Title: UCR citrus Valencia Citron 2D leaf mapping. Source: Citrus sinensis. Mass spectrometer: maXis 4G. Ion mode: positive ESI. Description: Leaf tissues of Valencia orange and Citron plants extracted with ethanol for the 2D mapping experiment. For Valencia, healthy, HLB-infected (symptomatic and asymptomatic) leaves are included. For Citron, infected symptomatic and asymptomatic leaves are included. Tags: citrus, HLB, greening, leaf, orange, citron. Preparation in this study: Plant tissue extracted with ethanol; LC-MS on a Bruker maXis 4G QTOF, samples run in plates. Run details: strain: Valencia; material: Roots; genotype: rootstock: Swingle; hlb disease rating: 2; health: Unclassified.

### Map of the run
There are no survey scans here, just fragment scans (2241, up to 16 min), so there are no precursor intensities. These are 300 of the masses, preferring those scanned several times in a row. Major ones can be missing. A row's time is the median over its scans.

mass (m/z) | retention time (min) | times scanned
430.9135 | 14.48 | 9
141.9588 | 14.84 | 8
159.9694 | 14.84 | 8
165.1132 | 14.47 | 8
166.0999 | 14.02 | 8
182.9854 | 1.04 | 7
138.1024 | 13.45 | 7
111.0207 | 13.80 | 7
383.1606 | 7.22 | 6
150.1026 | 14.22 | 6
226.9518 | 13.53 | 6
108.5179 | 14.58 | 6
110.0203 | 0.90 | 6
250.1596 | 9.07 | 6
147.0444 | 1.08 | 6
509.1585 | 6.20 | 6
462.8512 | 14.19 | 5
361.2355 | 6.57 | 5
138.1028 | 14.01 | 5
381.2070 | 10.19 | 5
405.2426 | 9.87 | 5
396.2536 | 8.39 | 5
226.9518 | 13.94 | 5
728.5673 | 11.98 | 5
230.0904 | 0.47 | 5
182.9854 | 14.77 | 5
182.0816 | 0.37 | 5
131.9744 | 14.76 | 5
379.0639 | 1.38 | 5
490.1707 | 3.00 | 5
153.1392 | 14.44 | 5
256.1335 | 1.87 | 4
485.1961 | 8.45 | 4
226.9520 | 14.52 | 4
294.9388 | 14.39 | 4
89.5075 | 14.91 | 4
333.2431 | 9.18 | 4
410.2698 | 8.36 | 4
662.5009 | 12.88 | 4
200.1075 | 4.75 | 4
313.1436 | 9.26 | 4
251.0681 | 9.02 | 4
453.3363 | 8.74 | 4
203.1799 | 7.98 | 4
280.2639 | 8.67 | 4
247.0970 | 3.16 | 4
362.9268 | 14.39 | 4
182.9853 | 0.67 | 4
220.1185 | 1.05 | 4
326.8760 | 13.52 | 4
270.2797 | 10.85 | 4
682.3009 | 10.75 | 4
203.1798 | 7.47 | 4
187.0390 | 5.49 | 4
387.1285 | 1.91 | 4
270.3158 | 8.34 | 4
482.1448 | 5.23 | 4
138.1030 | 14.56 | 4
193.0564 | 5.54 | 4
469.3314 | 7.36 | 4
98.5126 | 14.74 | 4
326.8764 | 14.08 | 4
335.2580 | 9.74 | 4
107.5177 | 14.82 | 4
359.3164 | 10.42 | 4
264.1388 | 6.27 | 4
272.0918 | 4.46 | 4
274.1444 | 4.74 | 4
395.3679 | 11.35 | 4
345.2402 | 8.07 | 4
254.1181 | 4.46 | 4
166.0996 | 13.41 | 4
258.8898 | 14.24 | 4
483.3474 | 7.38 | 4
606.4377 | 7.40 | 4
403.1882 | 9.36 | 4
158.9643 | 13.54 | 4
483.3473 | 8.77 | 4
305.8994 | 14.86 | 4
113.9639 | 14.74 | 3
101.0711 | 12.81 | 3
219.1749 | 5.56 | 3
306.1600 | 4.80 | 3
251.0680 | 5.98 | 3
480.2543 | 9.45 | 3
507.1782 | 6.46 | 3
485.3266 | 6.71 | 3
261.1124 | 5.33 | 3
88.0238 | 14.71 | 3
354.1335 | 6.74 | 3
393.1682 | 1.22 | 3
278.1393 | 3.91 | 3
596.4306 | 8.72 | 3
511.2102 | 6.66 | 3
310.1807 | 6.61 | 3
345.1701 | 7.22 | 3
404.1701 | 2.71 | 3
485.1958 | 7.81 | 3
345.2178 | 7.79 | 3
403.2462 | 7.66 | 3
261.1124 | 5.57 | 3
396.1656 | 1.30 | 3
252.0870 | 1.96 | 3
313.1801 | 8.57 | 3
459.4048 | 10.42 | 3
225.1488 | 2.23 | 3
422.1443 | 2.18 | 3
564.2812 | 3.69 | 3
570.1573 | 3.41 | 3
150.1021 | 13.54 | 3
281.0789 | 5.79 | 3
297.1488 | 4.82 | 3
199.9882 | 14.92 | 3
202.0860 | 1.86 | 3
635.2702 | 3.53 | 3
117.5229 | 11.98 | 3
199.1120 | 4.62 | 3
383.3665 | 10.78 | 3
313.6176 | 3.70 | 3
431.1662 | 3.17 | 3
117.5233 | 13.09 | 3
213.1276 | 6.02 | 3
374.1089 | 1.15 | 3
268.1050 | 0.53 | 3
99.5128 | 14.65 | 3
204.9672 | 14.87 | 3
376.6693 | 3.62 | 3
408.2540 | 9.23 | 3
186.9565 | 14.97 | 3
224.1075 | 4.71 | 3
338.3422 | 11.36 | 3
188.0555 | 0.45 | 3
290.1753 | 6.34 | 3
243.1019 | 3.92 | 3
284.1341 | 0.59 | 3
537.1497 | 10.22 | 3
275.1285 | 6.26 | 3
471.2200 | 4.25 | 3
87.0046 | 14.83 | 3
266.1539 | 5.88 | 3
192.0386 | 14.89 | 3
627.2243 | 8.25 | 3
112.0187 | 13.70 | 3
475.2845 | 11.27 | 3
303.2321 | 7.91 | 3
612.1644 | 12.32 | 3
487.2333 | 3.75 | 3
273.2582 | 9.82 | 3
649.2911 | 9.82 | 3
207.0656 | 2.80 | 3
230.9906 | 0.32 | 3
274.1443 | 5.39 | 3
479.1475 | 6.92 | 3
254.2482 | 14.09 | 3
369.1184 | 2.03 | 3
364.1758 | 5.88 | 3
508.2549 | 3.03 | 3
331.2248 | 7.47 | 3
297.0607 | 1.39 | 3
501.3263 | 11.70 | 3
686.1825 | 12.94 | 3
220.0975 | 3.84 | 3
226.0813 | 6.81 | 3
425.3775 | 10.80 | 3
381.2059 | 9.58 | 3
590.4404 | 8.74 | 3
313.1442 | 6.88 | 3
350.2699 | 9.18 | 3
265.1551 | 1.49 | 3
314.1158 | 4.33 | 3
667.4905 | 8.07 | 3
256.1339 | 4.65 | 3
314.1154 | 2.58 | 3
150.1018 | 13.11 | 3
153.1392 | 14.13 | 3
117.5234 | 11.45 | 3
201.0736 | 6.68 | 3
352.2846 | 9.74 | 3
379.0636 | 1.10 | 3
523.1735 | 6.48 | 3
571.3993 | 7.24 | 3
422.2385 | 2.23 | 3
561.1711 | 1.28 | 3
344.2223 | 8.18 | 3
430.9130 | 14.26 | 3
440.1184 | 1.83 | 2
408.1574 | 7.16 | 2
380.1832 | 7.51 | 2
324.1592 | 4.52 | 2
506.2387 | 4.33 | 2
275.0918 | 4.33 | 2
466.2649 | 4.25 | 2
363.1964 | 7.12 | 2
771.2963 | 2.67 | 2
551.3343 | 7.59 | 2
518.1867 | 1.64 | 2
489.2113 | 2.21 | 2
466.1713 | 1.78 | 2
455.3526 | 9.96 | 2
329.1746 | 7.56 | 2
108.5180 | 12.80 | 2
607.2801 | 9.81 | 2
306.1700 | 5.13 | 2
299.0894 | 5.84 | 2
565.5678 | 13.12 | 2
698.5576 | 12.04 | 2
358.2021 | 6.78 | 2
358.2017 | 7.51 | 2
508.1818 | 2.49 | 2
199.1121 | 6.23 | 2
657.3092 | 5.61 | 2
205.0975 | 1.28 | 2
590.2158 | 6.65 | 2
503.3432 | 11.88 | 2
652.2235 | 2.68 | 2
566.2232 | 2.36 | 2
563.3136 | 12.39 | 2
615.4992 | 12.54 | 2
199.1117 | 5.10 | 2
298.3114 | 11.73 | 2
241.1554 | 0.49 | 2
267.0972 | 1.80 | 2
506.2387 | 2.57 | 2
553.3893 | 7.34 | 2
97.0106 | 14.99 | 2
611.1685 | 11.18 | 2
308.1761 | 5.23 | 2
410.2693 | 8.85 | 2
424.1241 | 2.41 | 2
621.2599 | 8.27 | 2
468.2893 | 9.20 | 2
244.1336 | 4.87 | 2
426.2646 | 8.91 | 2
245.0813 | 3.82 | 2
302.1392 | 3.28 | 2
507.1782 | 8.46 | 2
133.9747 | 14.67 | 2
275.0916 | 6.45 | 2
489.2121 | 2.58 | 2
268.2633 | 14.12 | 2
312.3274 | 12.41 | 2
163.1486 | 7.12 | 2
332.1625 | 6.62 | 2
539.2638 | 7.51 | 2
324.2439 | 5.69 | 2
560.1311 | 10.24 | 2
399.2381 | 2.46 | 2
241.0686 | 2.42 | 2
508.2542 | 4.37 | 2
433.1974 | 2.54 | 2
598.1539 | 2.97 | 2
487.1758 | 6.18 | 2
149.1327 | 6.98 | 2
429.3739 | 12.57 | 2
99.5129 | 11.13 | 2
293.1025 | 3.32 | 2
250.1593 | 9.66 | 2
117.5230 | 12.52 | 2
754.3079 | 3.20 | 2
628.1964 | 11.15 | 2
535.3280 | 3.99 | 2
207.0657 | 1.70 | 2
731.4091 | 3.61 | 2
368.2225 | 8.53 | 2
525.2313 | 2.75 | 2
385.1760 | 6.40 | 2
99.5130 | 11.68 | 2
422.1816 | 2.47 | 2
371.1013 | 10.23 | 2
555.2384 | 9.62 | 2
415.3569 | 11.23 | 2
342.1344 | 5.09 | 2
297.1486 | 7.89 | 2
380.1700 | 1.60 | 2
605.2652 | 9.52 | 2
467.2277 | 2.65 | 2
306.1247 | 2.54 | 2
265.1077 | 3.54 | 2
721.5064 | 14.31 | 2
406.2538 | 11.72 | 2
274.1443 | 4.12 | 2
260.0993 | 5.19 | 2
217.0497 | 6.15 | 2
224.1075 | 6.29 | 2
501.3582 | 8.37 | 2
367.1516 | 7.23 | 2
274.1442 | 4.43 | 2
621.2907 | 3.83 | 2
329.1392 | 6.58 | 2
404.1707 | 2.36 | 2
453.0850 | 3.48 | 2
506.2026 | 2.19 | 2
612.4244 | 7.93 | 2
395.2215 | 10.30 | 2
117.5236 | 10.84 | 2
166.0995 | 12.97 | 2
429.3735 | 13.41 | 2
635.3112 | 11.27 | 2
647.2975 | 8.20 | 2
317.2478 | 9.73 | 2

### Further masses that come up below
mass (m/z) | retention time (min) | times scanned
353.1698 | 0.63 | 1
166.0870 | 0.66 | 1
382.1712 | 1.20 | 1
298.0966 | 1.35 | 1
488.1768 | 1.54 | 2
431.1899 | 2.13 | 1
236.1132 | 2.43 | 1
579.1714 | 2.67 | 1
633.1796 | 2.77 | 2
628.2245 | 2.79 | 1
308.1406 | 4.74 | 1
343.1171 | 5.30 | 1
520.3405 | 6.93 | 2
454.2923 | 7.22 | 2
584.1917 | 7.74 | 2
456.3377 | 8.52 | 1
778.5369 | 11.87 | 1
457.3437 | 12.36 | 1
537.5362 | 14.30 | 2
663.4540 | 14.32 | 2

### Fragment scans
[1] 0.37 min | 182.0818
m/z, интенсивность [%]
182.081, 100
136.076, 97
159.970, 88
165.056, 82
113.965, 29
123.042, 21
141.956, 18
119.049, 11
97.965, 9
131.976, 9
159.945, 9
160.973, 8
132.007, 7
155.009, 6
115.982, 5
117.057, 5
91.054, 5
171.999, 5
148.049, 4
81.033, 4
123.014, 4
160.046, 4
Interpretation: C9H11NO3, seen as [M+H]+; assigned to Tyrosine, NC(Cc1ccc(O)cc1)C(=O)O. Class: Carboxylic acids and derivatives.
Fragment ions: 182.081 precursor; 165.056 C9H9O3+ loss of NH3; 136.076 C8H10NO+ tyrosine immonium; 119.049 C8H7O+ loss of CH5NO2; 91.054 C7H7+ benzyl/tropylium; 81.033 C5H5O+
Structure candidates for C9H11NO3 [M+H]+, most likely first: Tyrosine, NC(Cc1ccc(O)cc1)C(=O)O: 0.91; none of these: 0.09

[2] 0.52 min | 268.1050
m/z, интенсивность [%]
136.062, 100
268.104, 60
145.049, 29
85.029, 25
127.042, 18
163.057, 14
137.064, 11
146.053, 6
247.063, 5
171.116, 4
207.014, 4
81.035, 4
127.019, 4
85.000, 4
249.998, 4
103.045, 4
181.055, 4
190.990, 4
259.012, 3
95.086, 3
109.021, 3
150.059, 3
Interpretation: Tentatively Adenosine, Nc1ncnc2c1ncn2C1OC(CO)C(O)C1O or a related isomer (C10H13N5O4, [M+H]+).
Fragment ions: 268.104 precursor; 145.049 C6H9O4+; 136.062 C5H6N5+; 85.029 C4H5O2+
Structure candidates for C10H13N5O4 [M+H]+, most likely first: Adenosine, Nc1ncnc2c1ncn2C1OC(CO)C(O)C1O: 0.50; none of these: 0.50

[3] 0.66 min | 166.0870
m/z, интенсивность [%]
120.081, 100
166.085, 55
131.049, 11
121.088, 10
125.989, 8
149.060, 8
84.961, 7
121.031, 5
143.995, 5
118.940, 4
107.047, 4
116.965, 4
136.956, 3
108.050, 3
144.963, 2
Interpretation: Likely Phenylalanine, NC(Cc1ccccc1)C(=O)O (C9H11NO2, [M+H]+). Class: Carboxylic acids and derivatives. This scan alone may not settle the call.
Fragment ions: 166.085 precursor; 149.060 C9H9O2+ loss of NH3; 131.049 C9H7O+ loss of H2O + NH3; 120.081 C8H10N+ phenylalanine immonium
Structure candidates for C9H11NO2 [M+H]+, most likely first: Phenylalanine, NC(Cc1ccccc1)C(=O)O: 0.80; none of these: 0.20

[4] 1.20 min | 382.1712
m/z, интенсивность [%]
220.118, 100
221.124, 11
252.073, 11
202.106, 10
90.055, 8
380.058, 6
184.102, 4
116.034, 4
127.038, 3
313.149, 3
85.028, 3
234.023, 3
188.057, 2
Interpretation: Tentatively CC(C)(COC1OC(CO)C(O)C(O)C1O)C(O)C(=O)NCCC(=O)O or a related isomer (C15H27NO10, [M+H]+).
Fragment ions: 252.073 C8H14NO8+; 220.118 C9H18NO5+; 202.106 C9H16NO4+; 116.034 C4H6NO3+; 90.055 C3H8NO2+
Structure candidates for C15H27NO10 [M+H]+, most likely first: CC(C)(COC1OC(CO)C(O)C(O)C1O)C(O)C(=O)NCCC(=O)O: 0.23; none of these: 0.77

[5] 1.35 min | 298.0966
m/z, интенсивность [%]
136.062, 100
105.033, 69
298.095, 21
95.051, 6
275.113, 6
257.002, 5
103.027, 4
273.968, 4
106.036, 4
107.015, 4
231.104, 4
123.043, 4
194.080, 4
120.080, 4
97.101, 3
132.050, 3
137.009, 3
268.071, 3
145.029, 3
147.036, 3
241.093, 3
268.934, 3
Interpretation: Likely 5'-methylthioadenosine, CSCC1OC(n2cnc3c(N)ncnc32)C(O)C1O (C11H15N5O3S, [M+H]+).
Fragment ions: 298.095 precursor; 136.062 C5H6N5+ protonated adenine; 105.033 C7H5O+; 95.051 C6H7O+
Structure candidates for C11H15N5O3S [M+H]+, most likely first: 5'-methylthioadenosine, CSCC1OC(n2cnc3c(N)ncnc32)C(O)C1O: 0.75; none of these: 0.25

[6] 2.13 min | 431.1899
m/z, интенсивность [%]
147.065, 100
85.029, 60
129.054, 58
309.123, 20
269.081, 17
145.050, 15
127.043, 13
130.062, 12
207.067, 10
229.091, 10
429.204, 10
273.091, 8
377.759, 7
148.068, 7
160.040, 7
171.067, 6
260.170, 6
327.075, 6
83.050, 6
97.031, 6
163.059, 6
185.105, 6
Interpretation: Tentatively 2-Phenylethyl D-rutinoside, CC1OC(OCC2OC(OCCc3ccccc3)C(O)C(O)C2O)C(O)C(O)C1O or a related isomer (C20H30O10, [M+H]+). Class: Organooxygen compounds.
Fragment ions: 229.091 C7H17O8+; 207.067 C11H11O4+; 163.059 C6H11O5+; 147.065 C6H11O4+; 145.050 C6H9O4+; 129.054 C6H9O3+; 85.029 C4H5O2+; 83.050 C5H7O+
Structure candidates for C20H30O10 [M+H]+, most likely first: 2-Phenylethyl D-rutinoside, CC1OC(OCC2OC(OCCc3ccccc3)C(O)C(O)C2O)C(O)C(O)C1O: 0.18; none of these: 0.82

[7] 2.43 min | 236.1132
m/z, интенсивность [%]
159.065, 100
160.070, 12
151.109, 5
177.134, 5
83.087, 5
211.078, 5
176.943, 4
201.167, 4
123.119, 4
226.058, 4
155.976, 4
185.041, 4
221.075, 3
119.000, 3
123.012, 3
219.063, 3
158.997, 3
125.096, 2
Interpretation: Likely triacetin, CC(=O)OCC(COC(C)=O)OC(C)=O (C9H14O6, [M+NH4]+). This scan alone may not settle the call.
Fragment ions: 159.065 C7H11O4+ loss of C2H7NO2; 83.087 C6H11+
Structure candidates for C9H14O6 [M+NH4]+, most likely first: triacetin, CC(=O)OCC(COC(C)=O)OC(C)=O: 0.76; none of these: 0.24

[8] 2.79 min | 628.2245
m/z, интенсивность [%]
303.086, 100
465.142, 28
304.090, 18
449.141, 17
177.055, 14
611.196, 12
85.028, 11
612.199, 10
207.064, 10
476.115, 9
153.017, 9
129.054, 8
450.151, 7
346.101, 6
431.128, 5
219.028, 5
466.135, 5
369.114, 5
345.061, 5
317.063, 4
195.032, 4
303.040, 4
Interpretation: Hesperidin, COc1ccc(C2CC(=O)c3c(O)cc(OC4OC(COC5OC(C)C(O)C(O)C5O)C(O)C(O)C4O)cc3O2)cc1O or a close isomer (C28H34O15, [M+NH4]+).
Fragment ions: 611.196 C28H35O15+ loss of NH3; 466.135 C21H24NO11+; 465.142 C22H25O11+; 449.141 C22H25O10+; 346.101 C10H20NO12+; 345.061 C17H13O8+; 303.086 C16H15O6+; 219.028 C11H7O5+; 207.064 C11H11O4+; 177.055 C10H9O3+; 153.017 C7H5O4+; 129.054 C6H9O3+; 85.028 C4H5O2+
Structure candidates for C28H34O15 [M+NH4]+, most likely first: Hesperidin, COc1ccc(C2CC(=O)c3c(O)cc(OC4OC(COC5OC(C)C(O)C(O)C5O)C(O)C(O)C4O)cc3O2)cc1O: 0.35; Neohesperidin, COc1ccc(C2CC(=O)c3c(O)cc(OC4OC(CO)C(O)C(O)C4OC4OC(C)C(O)C(O)C4O)cc3O2)cc1O: 0.11; Clematin, COc1cc(C2CC(=O)c3c(O)cc(OC4OC(COC5OC(C)C(O)C(O)C5O)C(O)C(O)C4O)cc3O2)ccc1O: 0.04; none of these: 0.50

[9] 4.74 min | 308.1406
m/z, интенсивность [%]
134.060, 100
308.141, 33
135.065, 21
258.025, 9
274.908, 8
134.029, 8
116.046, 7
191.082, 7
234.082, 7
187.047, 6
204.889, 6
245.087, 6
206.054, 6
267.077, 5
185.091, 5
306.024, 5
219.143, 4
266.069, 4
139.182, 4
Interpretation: Likely Anitrazafen, COc1ccc(-c2nnc(C)nc2-c2ccc(OC)cc2)cc1 (C18H17N3O2, [M+H]+). This scan alone may not settle the call.
Fragment ions: 308.141 precursor; 191.082 C10H11N2O2+; 134.060 C8H8NO+; 116.046 C3H6N3O2+
Structure candidates for C18H17N3O2 [M+H]+, most likely first: Anitrazafen, COc1ccc(-c2nnc(C)nc2-c2ccc(OC)cc2)cc1: 0.72; none of these: 0.28

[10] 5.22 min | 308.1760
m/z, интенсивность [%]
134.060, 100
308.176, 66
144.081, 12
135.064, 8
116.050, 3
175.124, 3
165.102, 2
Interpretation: Likely Evodiamide, CNc1ccccc1C(=O)N(C)CCc1c[nH]c2ccccc12 (C19H21N3O, [M+H]+).
Fragment ions: 308.176 precursor; 144.081 C10H10N+ (*CCc1c[nH]c2ccccc12); 134.060 C8H8NO+ (*C(=O)c1ccccc1NC)
Structure candidates for C19H21N3O [M+H]+, most likely first: Evodiamide, CNc1ccccc1C(=O)N(C)CCc1c[nH]c2ccccc12: 0.74; none of these: 0.26

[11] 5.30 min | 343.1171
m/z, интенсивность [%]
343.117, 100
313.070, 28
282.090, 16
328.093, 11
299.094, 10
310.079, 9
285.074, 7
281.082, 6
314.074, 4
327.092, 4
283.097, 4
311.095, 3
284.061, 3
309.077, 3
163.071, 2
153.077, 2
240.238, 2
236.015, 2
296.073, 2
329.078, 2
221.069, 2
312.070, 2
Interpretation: Scutellarein tetramethyl ether, COc1ccc(-c2cc(=O)c3c(OC)c(OC)c(OC)cc3o2)cc1 or a close isomer (C19H18O6, [M+H]+).
Fragment ions: 343.117 precursor; 313.070 C17H13O6+ loss of C2H6; 311.095 C18H15O5+ loss of CH4O; 309.077 C18H13O5+; 299.094 C17H15O5+ loss of C2H4O; 285.074 C16H13O5+ loss of C3H6O; 283.097 C17H15O4+ loss of C2H4O2; 281.082 C17H13O4+ loss of C2H6O2
Structure candidates for C19H18O6 [M+H]+, most likely first: Scutellarein tetramethyl ether, COc1ccc(-c2cc(=O)c3c(OC)c(OC)c(OC)cc3o2)cc1: 0.48; none of these: 0.52

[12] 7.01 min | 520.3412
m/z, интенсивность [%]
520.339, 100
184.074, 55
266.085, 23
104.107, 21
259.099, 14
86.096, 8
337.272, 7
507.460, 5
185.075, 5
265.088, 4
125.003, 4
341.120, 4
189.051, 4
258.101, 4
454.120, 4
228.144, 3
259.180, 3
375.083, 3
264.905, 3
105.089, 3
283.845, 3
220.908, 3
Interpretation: Level 3: LPC 18:2 | C26H50NO7P | [M+H]+.
Fragment ions: 520.339 precursor; 337.272 C21H37O3+; 184.074 C5H15NO4P+; 104.107 C5H14NO+; 86.096 C5H12N+

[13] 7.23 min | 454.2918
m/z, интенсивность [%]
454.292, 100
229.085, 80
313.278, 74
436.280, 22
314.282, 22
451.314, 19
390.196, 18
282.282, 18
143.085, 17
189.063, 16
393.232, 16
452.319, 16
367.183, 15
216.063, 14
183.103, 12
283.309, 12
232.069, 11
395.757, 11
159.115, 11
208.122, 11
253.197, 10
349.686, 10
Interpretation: LPE 16:0, C21H44NO7P, [M+H]+; lysophosphatidylethanolamine by its class-specific fragments. The spectrum gives chain length, not branching or attachment site.
Fragment ions: 454.292 precursor; 436.280 C21H43NO6P+ loss of H2O; 216.063 C5H15NO6P+; 183.103 C10H15O3+; 143.085 C11H11+

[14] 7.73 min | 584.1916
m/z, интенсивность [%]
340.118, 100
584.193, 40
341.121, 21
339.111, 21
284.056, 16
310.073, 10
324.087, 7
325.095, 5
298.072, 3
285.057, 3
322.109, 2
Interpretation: Tentatively Cn1c2c(OC3c4c(ccc5ccc(=O)oc45)OC(C)(C)C3O)c(O)ccc2c(=O)c2c(O)cc3c(c21)C=CC(C)(C)O3 or a related isomer (C33H29NO9, [M+H]+). Class: Quinolines and derivatives.
Fragment ions: 584.193 precursor; 340.118 C19H18NO5+; 324.087 C18H14NO5+; 310.073 C17H12NO5+; 284.056 C15H10NO5+
Structure candidates for C33H29NO9 [M+H]+, most likely first: Cn1c2c(OC3c4c(ccc5ccc(=O)oc45)OC(C)(C)C3O)c(O)ccc2c(=O)c2c(O)cc3c(c21)C=CC(C)(C)O3: 0.41; none of these: 0.59

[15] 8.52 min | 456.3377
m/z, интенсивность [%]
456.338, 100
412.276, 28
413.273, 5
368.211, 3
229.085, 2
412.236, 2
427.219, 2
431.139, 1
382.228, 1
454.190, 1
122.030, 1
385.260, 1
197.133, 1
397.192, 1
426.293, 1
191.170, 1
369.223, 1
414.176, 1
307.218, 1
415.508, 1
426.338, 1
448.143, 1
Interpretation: Likely ethyl violet, CCN(CC)c1ccc(C(=C2C=CC(=[N+](CC)CC)C=C2)c2ccc(N(CC)CC)cc2)cc1 (C31H42N3, [M]+).
Fragment ions: 456.338 precursor; 426.293 C29H36N3+ loss of C2H6; 412.276 C28H34N3+ loss of C3H8; 307.218 C21H27N2+; 197.133 C15H17+
Structure candidates for C31H42N3 [M]+, most likely first: ethyl violet, CCN(CC)c1ccc(C(=C2C=CC(=[N+](CC)CC)C=C2)c2ccc(N(CC)CC)cc2)cc1: 0.77; none of these: 0.23

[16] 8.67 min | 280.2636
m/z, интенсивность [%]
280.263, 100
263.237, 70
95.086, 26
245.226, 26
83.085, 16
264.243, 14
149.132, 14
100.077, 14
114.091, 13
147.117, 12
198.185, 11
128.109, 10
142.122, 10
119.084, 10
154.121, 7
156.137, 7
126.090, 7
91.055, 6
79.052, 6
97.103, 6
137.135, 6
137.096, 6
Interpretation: Probably FA 18:2 amide, C18H33NO, as [M+H]+.
Fragment ions: 280.263 precursor; 263.237 C18H31O+ loss of NH3; 245.226 C18H29+ loss of H2O + NH3; 198.185 C12H24NO+ loss of C6H10; 149.132 C11H17+; 147.117 C11H15+; 142.122 C8H16NO+; 137.096 C9H13O+; 126.090 C7H12NO+; 114.091 C6H12NO+; 100.077 C5H10NO+; 95.086 C7H11+; 91.055 C7H7+; 83.085 C6H11+

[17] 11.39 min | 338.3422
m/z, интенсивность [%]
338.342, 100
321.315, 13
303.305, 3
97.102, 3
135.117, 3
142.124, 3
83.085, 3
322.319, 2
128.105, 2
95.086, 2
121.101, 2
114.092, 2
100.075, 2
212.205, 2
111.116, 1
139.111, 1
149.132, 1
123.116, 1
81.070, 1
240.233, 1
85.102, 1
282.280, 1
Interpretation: Lipid FA 22:1 amide (C22H43NO, [M+H]+), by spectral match. Double-bond position and branching are not determined. Class: fatty acid amide.
Fragment ions: 338.342 precursor; 321.315 C22H41O+ loss of NH3; 303.305 C22H39+ loss of H2O + NH3; 282.280 C18H36NO+ loss of C4H8; 240.233 C15H30NO+ loss of C7H14; 149.132 C11H17+; 142.124 C8H16NO+; 139.111 C9H15O+; 135.117 C10H15+; 123.116 C9H15+; 121.101 C9H13+; 114.092 C6H12NO+; 111.116 C8H15+; 100.075 C5H10NO+; 97.102 C7H13+; 95.086 C7H11+; 85.102 C6H13+; 83.085 C6H11+; 81.070 C6H9+

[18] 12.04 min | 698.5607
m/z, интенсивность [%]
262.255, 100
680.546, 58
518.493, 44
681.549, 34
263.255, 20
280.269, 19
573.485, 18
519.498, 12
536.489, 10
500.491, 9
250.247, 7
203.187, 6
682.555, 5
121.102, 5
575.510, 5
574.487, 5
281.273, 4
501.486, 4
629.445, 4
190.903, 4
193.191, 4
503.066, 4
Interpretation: Tentatively the lipid HexCer 34:2;O2 (C40H75NO8, [M+H]+).
Fragment ions: 680.546 C40H74NO7+ loss of H2O; 575.510 C37H67O4+; 573.485 C37H65O4+; 518.493 C34H64NO2+; 501.486 C31H65O4+; 262.255 C18H32N+; 121.102 C9H13+

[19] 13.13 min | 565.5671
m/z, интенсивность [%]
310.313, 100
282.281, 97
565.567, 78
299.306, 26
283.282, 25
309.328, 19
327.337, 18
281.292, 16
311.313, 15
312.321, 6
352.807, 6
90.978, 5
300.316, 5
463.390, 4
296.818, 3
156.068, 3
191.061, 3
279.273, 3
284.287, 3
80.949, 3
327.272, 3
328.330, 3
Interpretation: Likely N-[2-(hexadecanoylamino)ethyl]octadecanamide, CCCCCCCCCCCCCCCCCC(=O)NCCNC(=O)CCCCCCCCCCCCCCC or a close isomer (C36H72N2O2, [M+H]+).
Fragment ions: 565.567 precursor; 327.337 C20H43N2O+; 310.313 C20H40NO+; 309.328 C20H41N2+; 299.306 C18H39N2O+; 282.281 C18H36NO+

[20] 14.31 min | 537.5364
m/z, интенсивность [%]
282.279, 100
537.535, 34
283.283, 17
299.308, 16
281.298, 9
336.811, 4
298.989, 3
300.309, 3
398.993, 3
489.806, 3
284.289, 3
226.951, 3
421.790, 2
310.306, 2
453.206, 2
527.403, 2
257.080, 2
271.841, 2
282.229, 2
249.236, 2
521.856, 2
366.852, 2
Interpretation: Tentatively N-[2-(hexadecanoylamino)ethyl]hexadecanamide, CCCCCCCCCCCCCCCC(=O)NCCNC(=O)CCCCCCCCCCCCCCC or a related isomer (C34H68N2O2, [M+H]+). Class: Fatty Acyls.
Fragment ions: 537.535 precursor; 299.308 C18H39N2O+; 282.279 C18H36NO+

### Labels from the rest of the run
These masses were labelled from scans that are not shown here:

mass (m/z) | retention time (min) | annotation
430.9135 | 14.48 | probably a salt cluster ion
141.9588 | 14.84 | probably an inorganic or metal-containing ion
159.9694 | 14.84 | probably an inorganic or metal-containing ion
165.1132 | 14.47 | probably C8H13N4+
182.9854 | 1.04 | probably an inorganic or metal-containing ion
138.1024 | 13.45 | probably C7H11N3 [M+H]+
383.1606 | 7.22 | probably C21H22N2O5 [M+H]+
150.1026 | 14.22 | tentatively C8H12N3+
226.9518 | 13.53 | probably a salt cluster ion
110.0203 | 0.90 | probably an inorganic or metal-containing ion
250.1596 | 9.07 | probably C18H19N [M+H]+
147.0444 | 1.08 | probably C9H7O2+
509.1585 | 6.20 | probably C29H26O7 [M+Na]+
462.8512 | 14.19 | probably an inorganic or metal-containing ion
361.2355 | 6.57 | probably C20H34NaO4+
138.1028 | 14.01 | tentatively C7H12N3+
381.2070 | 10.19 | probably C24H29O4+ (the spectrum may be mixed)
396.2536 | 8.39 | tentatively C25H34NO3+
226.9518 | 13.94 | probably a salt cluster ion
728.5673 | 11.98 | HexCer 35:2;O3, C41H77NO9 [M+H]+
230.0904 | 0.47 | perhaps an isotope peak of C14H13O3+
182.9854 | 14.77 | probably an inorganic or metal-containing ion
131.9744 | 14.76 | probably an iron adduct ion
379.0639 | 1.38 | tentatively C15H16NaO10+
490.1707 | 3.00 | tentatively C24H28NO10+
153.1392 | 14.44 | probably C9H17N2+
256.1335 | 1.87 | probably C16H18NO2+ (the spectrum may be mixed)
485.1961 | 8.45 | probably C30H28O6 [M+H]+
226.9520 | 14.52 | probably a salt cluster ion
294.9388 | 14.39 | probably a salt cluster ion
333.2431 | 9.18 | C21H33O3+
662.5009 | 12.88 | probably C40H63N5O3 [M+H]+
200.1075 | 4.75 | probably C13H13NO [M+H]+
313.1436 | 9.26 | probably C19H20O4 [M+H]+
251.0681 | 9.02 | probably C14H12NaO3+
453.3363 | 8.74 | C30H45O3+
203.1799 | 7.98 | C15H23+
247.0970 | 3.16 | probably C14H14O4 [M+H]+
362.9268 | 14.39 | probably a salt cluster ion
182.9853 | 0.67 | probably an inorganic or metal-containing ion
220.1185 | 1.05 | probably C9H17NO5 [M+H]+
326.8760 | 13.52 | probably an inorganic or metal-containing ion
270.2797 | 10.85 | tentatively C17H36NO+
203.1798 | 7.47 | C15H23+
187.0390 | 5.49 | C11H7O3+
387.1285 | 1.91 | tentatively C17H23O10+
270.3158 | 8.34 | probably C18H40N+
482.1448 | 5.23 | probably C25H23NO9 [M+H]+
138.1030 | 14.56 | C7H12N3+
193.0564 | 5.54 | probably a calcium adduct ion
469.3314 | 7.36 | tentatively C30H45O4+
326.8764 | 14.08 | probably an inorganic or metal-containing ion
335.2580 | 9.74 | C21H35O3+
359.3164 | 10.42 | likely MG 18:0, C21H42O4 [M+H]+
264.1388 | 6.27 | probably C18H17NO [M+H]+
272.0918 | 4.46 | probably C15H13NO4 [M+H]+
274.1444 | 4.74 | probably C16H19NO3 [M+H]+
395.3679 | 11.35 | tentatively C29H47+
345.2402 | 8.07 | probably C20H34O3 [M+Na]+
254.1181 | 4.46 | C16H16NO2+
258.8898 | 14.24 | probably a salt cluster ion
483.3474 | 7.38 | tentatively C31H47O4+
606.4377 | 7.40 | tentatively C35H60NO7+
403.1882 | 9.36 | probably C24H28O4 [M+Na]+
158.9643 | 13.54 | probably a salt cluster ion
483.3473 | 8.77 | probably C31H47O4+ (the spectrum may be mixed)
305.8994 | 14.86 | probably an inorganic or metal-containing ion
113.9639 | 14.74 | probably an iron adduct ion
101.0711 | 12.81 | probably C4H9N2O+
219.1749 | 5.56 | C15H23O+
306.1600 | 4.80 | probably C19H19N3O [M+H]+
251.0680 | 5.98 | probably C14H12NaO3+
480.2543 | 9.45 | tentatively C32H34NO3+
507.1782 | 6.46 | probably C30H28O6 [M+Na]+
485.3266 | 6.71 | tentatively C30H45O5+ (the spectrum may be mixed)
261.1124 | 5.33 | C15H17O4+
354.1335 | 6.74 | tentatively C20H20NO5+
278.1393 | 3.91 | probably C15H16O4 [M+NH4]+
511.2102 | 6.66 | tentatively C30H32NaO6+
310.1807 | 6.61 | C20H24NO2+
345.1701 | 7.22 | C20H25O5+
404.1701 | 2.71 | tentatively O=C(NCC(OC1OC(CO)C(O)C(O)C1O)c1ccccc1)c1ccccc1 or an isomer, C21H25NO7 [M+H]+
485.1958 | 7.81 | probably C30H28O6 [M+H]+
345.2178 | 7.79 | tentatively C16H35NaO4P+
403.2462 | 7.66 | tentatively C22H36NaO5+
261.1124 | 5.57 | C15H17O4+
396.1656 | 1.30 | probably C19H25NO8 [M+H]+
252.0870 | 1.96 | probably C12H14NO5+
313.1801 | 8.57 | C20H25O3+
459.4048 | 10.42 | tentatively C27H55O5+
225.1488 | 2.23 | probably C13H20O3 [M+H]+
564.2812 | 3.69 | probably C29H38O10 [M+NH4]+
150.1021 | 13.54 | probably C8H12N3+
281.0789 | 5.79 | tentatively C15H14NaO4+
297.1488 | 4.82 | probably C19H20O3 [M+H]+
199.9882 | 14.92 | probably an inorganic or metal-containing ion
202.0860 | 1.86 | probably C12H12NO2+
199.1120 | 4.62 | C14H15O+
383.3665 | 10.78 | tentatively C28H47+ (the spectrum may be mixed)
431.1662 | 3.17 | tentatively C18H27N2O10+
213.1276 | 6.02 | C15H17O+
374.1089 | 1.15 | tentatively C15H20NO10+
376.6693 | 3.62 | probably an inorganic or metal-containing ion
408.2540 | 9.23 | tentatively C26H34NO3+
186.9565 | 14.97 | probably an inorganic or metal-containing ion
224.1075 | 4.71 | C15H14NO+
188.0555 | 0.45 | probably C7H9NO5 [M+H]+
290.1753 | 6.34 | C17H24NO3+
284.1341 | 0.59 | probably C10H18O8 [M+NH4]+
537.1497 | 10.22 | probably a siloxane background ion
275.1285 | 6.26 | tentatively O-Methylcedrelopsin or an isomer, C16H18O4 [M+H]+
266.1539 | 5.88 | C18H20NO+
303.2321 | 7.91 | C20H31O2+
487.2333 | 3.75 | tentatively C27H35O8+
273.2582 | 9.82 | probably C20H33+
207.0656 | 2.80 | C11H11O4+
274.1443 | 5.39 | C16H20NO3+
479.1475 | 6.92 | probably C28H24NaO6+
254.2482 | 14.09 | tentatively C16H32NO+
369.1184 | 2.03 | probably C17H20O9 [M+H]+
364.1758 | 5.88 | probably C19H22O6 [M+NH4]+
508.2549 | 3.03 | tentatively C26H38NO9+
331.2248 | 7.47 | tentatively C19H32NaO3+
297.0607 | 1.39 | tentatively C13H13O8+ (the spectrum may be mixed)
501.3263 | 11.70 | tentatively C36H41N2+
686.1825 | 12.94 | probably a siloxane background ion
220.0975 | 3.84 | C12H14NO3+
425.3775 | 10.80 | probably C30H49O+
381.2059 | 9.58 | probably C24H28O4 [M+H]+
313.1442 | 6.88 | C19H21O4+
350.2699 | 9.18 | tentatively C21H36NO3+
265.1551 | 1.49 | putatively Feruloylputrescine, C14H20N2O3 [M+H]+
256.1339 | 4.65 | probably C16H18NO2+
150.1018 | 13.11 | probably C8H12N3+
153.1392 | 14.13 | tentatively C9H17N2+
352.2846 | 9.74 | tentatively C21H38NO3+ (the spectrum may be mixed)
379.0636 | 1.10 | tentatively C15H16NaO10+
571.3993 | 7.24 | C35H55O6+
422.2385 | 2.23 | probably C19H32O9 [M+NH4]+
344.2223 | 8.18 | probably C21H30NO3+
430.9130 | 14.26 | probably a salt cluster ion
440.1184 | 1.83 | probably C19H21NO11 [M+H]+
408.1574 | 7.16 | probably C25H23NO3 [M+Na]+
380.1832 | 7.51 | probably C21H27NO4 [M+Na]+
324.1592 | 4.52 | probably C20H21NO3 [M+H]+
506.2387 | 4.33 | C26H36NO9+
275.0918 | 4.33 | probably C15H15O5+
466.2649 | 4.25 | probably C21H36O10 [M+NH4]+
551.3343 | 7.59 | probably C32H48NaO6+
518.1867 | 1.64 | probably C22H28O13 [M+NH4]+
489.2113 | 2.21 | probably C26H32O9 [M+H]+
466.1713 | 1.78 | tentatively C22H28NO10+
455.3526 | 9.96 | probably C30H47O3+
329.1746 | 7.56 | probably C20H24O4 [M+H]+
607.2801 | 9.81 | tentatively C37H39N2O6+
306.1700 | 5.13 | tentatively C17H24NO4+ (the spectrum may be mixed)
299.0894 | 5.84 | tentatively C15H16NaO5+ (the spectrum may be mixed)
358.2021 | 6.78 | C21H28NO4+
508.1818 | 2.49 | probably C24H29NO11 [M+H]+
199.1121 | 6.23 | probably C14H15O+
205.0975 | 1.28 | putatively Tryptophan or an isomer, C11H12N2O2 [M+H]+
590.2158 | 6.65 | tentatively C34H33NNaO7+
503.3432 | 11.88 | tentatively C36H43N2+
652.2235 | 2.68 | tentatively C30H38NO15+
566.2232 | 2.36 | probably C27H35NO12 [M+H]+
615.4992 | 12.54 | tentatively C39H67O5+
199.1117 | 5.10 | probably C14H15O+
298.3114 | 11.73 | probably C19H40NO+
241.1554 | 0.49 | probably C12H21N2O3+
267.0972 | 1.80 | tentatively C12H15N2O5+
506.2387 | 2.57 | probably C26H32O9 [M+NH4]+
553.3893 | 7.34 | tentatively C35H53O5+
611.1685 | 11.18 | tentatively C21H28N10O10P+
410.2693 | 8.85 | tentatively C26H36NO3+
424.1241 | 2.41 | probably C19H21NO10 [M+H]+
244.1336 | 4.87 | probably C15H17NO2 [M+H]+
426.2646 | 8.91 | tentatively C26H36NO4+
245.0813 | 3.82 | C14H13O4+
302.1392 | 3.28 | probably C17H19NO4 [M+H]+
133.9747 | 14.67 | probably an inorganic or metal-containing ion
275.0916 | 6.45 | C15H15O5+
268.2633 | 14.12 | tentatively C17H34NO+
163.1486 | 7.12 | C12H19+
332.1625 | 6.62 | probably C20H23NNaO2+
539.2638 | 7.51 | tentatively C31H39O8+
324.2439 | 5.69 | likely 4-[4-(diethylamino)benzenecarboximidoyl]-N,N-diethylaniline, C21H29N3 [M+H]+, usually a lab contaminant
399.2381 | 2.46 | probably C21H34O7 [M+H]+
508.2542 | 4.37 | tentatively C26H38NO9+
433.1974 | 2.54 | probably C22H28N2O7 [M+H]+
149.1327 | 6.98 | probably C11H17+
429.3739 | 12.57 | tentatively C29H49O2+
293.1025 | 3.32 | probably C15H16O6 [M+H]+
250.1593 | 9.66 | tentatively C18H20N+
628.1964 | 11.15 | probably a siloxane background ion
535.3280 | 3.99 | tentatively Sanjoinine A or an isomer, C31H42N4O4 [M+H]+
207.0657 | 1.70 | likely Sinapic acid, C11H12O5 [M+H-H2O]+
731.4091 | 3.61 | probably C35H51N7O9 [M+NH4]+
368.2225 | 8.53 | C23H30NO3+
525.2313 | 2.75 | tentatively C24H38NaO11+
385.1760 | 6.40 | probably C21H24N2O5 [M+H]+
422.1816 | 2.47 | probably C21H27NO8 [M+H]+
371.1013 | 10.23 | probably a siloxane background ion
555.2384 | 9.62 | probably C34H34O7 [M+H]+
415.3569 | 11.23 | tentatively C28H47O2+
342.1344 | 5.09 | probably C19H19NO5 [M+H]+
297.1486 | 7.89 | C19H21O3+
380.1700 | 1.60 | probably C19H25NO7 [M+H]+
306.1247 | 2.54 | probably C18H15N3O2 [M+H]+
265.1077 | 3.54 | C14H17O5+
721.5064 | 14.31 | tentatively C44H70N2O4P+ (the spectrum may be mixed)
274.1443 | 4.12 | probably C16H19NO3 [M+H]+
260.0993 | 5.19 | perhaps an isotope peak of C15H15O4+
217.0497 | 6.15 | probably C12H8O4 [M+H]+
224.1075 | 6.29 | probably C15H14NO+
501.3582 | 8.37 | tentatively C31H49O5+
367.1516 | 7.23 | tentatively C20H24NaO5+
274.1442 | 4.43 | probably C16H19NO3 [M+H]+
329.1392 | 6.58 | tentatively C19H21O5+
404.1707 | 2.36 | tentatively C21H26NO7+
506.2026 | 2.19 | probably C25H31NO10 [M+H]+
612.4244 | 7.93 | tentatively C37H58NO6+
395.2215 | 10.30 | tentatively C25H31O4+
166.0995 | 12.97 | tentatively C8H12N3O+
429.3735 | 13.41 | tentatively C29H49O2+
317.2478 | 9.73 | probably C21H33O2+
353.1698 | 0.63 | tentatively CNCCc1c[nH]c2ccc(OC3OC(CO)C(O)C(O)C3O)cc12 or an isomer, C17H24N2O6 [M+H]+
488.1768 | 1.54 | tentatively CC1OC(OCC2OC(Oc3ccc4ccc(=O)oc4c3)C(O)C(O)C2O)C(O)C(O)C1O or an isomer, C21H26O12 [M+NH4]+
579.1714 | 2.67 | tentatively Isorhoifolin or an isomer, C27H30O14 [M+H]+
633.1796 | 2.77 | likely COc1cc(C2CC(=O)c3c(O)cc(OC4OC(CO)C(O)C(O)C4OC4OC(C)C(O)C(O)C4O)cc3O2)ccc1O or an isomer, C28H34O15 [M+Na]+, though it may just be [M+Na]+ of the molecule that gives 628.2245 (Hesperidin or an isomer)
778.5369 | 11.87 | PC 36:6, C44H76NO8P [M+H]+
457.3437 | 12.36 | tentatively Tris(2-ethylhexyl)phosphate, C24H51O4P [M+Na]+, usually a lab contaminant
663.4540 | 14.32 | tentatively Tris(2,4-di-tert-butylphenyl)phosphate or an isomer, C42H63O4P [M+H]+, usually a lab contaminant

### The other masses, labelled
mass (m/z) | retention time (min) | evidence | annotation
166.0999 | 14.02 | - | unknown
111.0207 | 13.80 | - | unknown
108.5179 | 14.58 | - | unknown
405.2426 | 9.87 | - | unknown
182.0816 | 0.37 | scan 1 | Tyrosine, C9H11NO3 [M+H]+
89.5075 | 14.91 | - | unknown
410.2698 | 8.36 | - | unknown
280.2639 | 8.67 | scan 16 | likely FA 18:2 amide, C18H33NO [M+H]+
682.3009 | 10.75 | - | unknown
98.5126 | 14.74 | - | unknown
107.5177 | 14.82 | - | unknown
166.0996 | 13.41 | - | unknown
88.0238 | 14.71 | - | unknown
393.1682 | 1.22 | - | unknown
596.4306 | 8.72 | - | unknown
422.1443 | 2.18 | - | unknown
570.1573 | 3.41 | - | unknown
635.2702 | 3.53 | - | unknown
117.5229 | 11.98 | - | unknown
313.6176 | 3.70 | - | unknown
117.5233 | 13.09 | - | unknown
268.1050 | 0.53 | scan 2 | tentatively Adenosine or an isomer, C10H13N5O4 [M+H]+
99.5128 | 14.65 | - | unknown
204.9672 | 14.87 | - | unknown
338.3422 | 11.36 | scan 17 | putatively FA 22:1 amide, C22H43NO [M+H]+, usually a lab contaminant
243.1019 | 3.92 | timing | probably [M+H-H2O]+ of the molecule that gives 278.1393 (C15H16O4)
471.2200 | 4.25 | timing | probably [M+Na]+ of the molecule that gives 466.2649 (C21H36O10)
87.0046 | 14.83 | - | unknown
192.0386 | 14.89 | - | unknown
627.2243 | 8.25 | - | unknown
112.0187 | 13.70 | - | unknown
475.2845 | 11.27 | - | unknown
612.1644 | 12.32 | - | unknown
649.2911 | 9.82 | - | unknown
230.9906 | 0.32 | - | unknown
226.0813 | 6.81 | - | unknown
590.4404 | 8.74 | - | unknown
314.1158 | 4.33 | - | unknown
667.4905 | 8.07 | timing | probably [2M+Na]+ of the molecule that gives 345.2402 (C20H34O3)
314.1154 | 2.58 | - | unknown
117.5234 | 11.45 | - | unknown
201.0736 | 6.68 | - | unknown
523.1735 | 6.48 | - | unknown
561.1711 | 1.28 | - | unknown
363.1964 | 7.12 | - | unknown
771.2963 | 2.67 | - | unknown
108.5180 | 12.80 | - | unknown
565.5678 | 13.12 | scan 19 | likely N-[2-(hexadecanoylamino)ethyl]octadecanamide or an isomer, C36H72N2O2 [M+H]+, usually a lab contaminant
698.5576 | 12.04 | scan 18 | tentatively HexCer 34:2;O2, C40H75NO8 [M+H]+
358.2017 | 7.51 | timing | probably [M+H]+ of the molecule that gives 380.1832 (C21H27NO4)
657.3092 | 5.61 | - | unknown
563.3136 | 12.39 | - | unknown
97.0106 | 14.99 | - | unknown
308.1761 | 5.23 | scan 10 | likely Evodiamide, C19H21N3O [M+H]+
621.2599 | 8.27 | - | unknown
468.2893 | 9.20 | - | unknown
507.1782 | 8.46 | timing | probably [M+Na]+ of the molecule that gives 485.1961 (C30H28O6)
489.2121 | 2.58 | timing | probably [M+H]+ of the molecule that gives 506.2387 (C26H32O9)
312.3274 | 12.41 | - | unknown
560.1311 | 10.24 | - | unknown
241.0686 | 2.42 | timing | probably [M+Na]+ of the molecule that gives 236.1132 (likely triacetin)
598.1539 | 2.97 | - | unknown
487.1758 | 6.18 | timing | probably [M+H]+ of the molecule that gives 509.1585 (C29H26O7)
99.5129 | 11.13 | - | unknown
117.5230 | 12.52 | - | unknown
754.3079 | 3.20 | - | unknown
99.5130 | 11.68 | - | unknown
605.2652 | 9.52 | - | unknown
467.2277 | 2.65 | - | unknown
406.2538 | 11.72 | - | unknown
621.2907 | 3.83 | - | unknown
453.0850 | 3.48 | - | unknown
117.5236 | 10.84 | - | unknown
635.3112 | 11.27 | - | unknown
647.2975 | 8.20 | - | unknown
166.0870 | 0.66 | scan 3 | likely Phenylalanine, C9H11NO2 [M+H]+
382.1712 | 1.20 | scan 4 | tentatively CC(C)(COC1OC(CO)C(O)C(O)C1O)C(O)C(=O)NCCC(=O)O or an isomer, C15H27NO10 [M+H]+
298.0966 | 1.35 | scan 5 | likely 5'-methylthioadenosine, C11H15N5O3S [M+H]+
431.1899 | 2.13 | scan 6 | tentatively 2-Phenylethyl D-rutinoside or an isomer, C20H30O10 [M+H]+
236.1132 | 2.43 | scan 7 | likely triacetin, C9H14O6 [M+NH4]+
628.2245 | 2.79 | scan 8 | Hesperidin or an isomer, C28H34O15 [M+NH4]+
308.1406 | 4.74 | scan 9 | likely Anitrazafen, C18H17N3O2 [M+H]+
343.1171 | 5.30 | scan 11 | Scutellarein tetramethyl ether or an isomer, C19H18O6 [M+H]+
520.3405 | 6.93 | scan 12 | LPC 18:2, C26H50NO7P [M+H]+
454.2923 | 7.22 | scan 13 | LPE 16:0, C21H44NO7P [M+H]+
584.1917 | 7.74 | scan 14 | tentatively Cn1c2c(OC3c4c(ccc5ccc(=O)oc45)OC(C)(C)C3O)c(O)ccc2c(=O)c2c(O)cc3c(c21)C=CC(C)(C)O3 or an isomer, C33H29NO9 [M+H]+
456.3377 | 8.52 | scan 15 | likely ethyl violet, C31H42N3 [M]+, usually a lab contaminant
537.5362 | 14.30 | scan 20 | tentatively N-[2-(hexadecanoylamino)ethyl]hexadecanamide or an isomer, C34H68N2O2 [M+H]+, usually a lab contaminant

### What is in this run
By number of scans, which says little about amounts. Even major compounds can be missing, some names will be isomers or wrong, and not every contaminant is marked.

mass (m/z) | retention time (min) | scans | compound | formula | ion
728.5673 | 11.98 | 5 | HexCer 35:2;O3 | C41H77NO9 | [M+H]+
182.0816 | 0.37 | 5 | Tyrosine | C9H11NO3 | [M+H]+
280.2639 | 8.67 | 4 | likely FA 18:2 amide | C18H33NO | [M+H]+
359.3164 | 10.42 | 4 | likely MG 18:0 | C21H42O4 | [M+H]+
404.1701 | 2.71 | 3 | tentatively O=C(NCC(OC1OC(CO)C(O)C(O)C1O)c1ccccc1)c1ccccc1 or an isomer | C21H25NO7 | [M+H]+
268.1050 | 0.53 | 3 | tentatively Adenosine or an isomer | C10H13N5O4 | [M+H]+
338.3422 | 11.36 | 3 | putatively FA 22:1 amide, usually a lab contaminant | C22H43NO | [M+H]+
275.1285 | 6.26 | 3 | tentatively O-Methylcedrelopsin or an isomer | C16H18O4 | [M+H]+
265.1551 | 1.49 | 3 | putatively Feruloylputrescine | C14H20N2O3 | [M+H]+
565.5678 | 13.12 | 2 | likely N-[2-(hexadecanoylamino)ethyl]octadecanamide or an isomer, usually a lab contaminant | C36H72N2O2 | [M+H]+
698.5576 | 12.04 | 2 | tentatively HexCer 34:2;O2 | C40H75NO8 | [M+H]+
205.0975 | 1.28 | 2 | putatively Tryptophan or an isomer | C11H12N2O2 | [M+H]+
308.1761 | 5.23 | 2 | likely Evodiamide | C19H21N3O | [M+H]+
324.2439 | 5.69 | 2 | likely 4-[4-(diethylamino)benzenecarboximidoyl]-N,N-diethylaniline, usually a lab contaminant | C21H29N3 | [M+H]+
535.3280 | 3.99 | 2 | tentatively Sanjoinine A or an isomer | C31H42N4O4 | [M+H]+
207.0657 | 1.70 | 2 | likely Sinapic acid | C11H12O5 | [M+H-H2O]+
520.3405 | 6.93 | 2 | LPC 18:2 | C26H50NO7P | [M+H]+
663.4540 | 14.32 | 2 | tentatively Tris(2,4-di-tert-butylphenyl)phosphate or an isomer, usually a lab contaminant | C42H63O4P | [M+H]+
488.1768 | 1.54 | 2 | tentatively CC1OC(OCC2OC(Oc3ccc4ccc(=O)oc4c3)C(O)C(O)C2O)C(O)C(O)C1O or an isomer | C21H26O12 | [M+NH4]+
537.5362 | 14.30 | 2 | tentatively N-[2-(hexadecanoylamino)ethyl]hexadecanamide or an isomer, usually a lab contaminant | C34H68N2O2 | [M+H]+
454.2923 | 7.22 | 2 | LPE 16:0 | C21H44NO7P | [M+H]+
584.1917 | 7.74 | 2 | tentatively Cn1c2c(OC3c4c(ccc5ccc(=O)oc45)OC(C)(C)C3O)c(O)ccc2c(=O)c2c(O)cc3c(c21)C=CC(C)(C)O3 or an isomer | C33H29NO9 | [M+H]+
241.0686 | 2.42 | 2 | likely triacetin | C9H14O6 | probably [M+Na]+
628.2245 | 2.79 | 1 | Hesperidin or an isomer | C28H34O15 | [M+NH4]+
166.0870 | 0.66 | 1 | likely Phenylalanine | C9H11NO2 | [M+H]+
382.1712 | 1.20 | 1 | tentatively CC(C)(COC1OC(CO)C(O)C(O)C1O)C(O)C(=O)NCCC(=O)O or an isomer | C15H27NO10 | [M+H]+
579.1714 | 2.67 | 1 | tentatively Isorhoifolin or an isomer | C27H30O14 | [M+H]+
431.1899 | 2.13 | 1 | tentatively 2-Phenylethyl D-rutinoside or an isomer | C20H30O10 | [M+H]+
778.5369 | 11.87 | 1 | PC 36:6 | C44H76NO8P | [M+H]+
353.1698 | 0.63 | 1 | tentatively CNCCc1c[nH]c2ccc(OC3OC(CO)C(O)C(O)C3O)cc12 or an isomer | C17H24N2O6 | [M+H]+
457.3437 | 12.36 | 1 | tentatively Tris(2-ethylhexyl)phosphate, usually a lab contaminant | C24H51O4P | [M+Na]+
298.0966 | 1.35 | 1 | likely 5'-methylthioadenosine | C11H15N5O3S | [M+H]+
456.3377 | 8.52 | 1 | likely ethyl violet, usually a lab contaminant | C31H42N3 | [M]+
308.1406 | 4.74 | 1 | likely Anitrazafen | C18H17N3O2 | [M+H]+
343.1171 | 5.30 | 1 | Scutellarein tetramethyl ether or an isomer | C19H18O6 | [M+H]+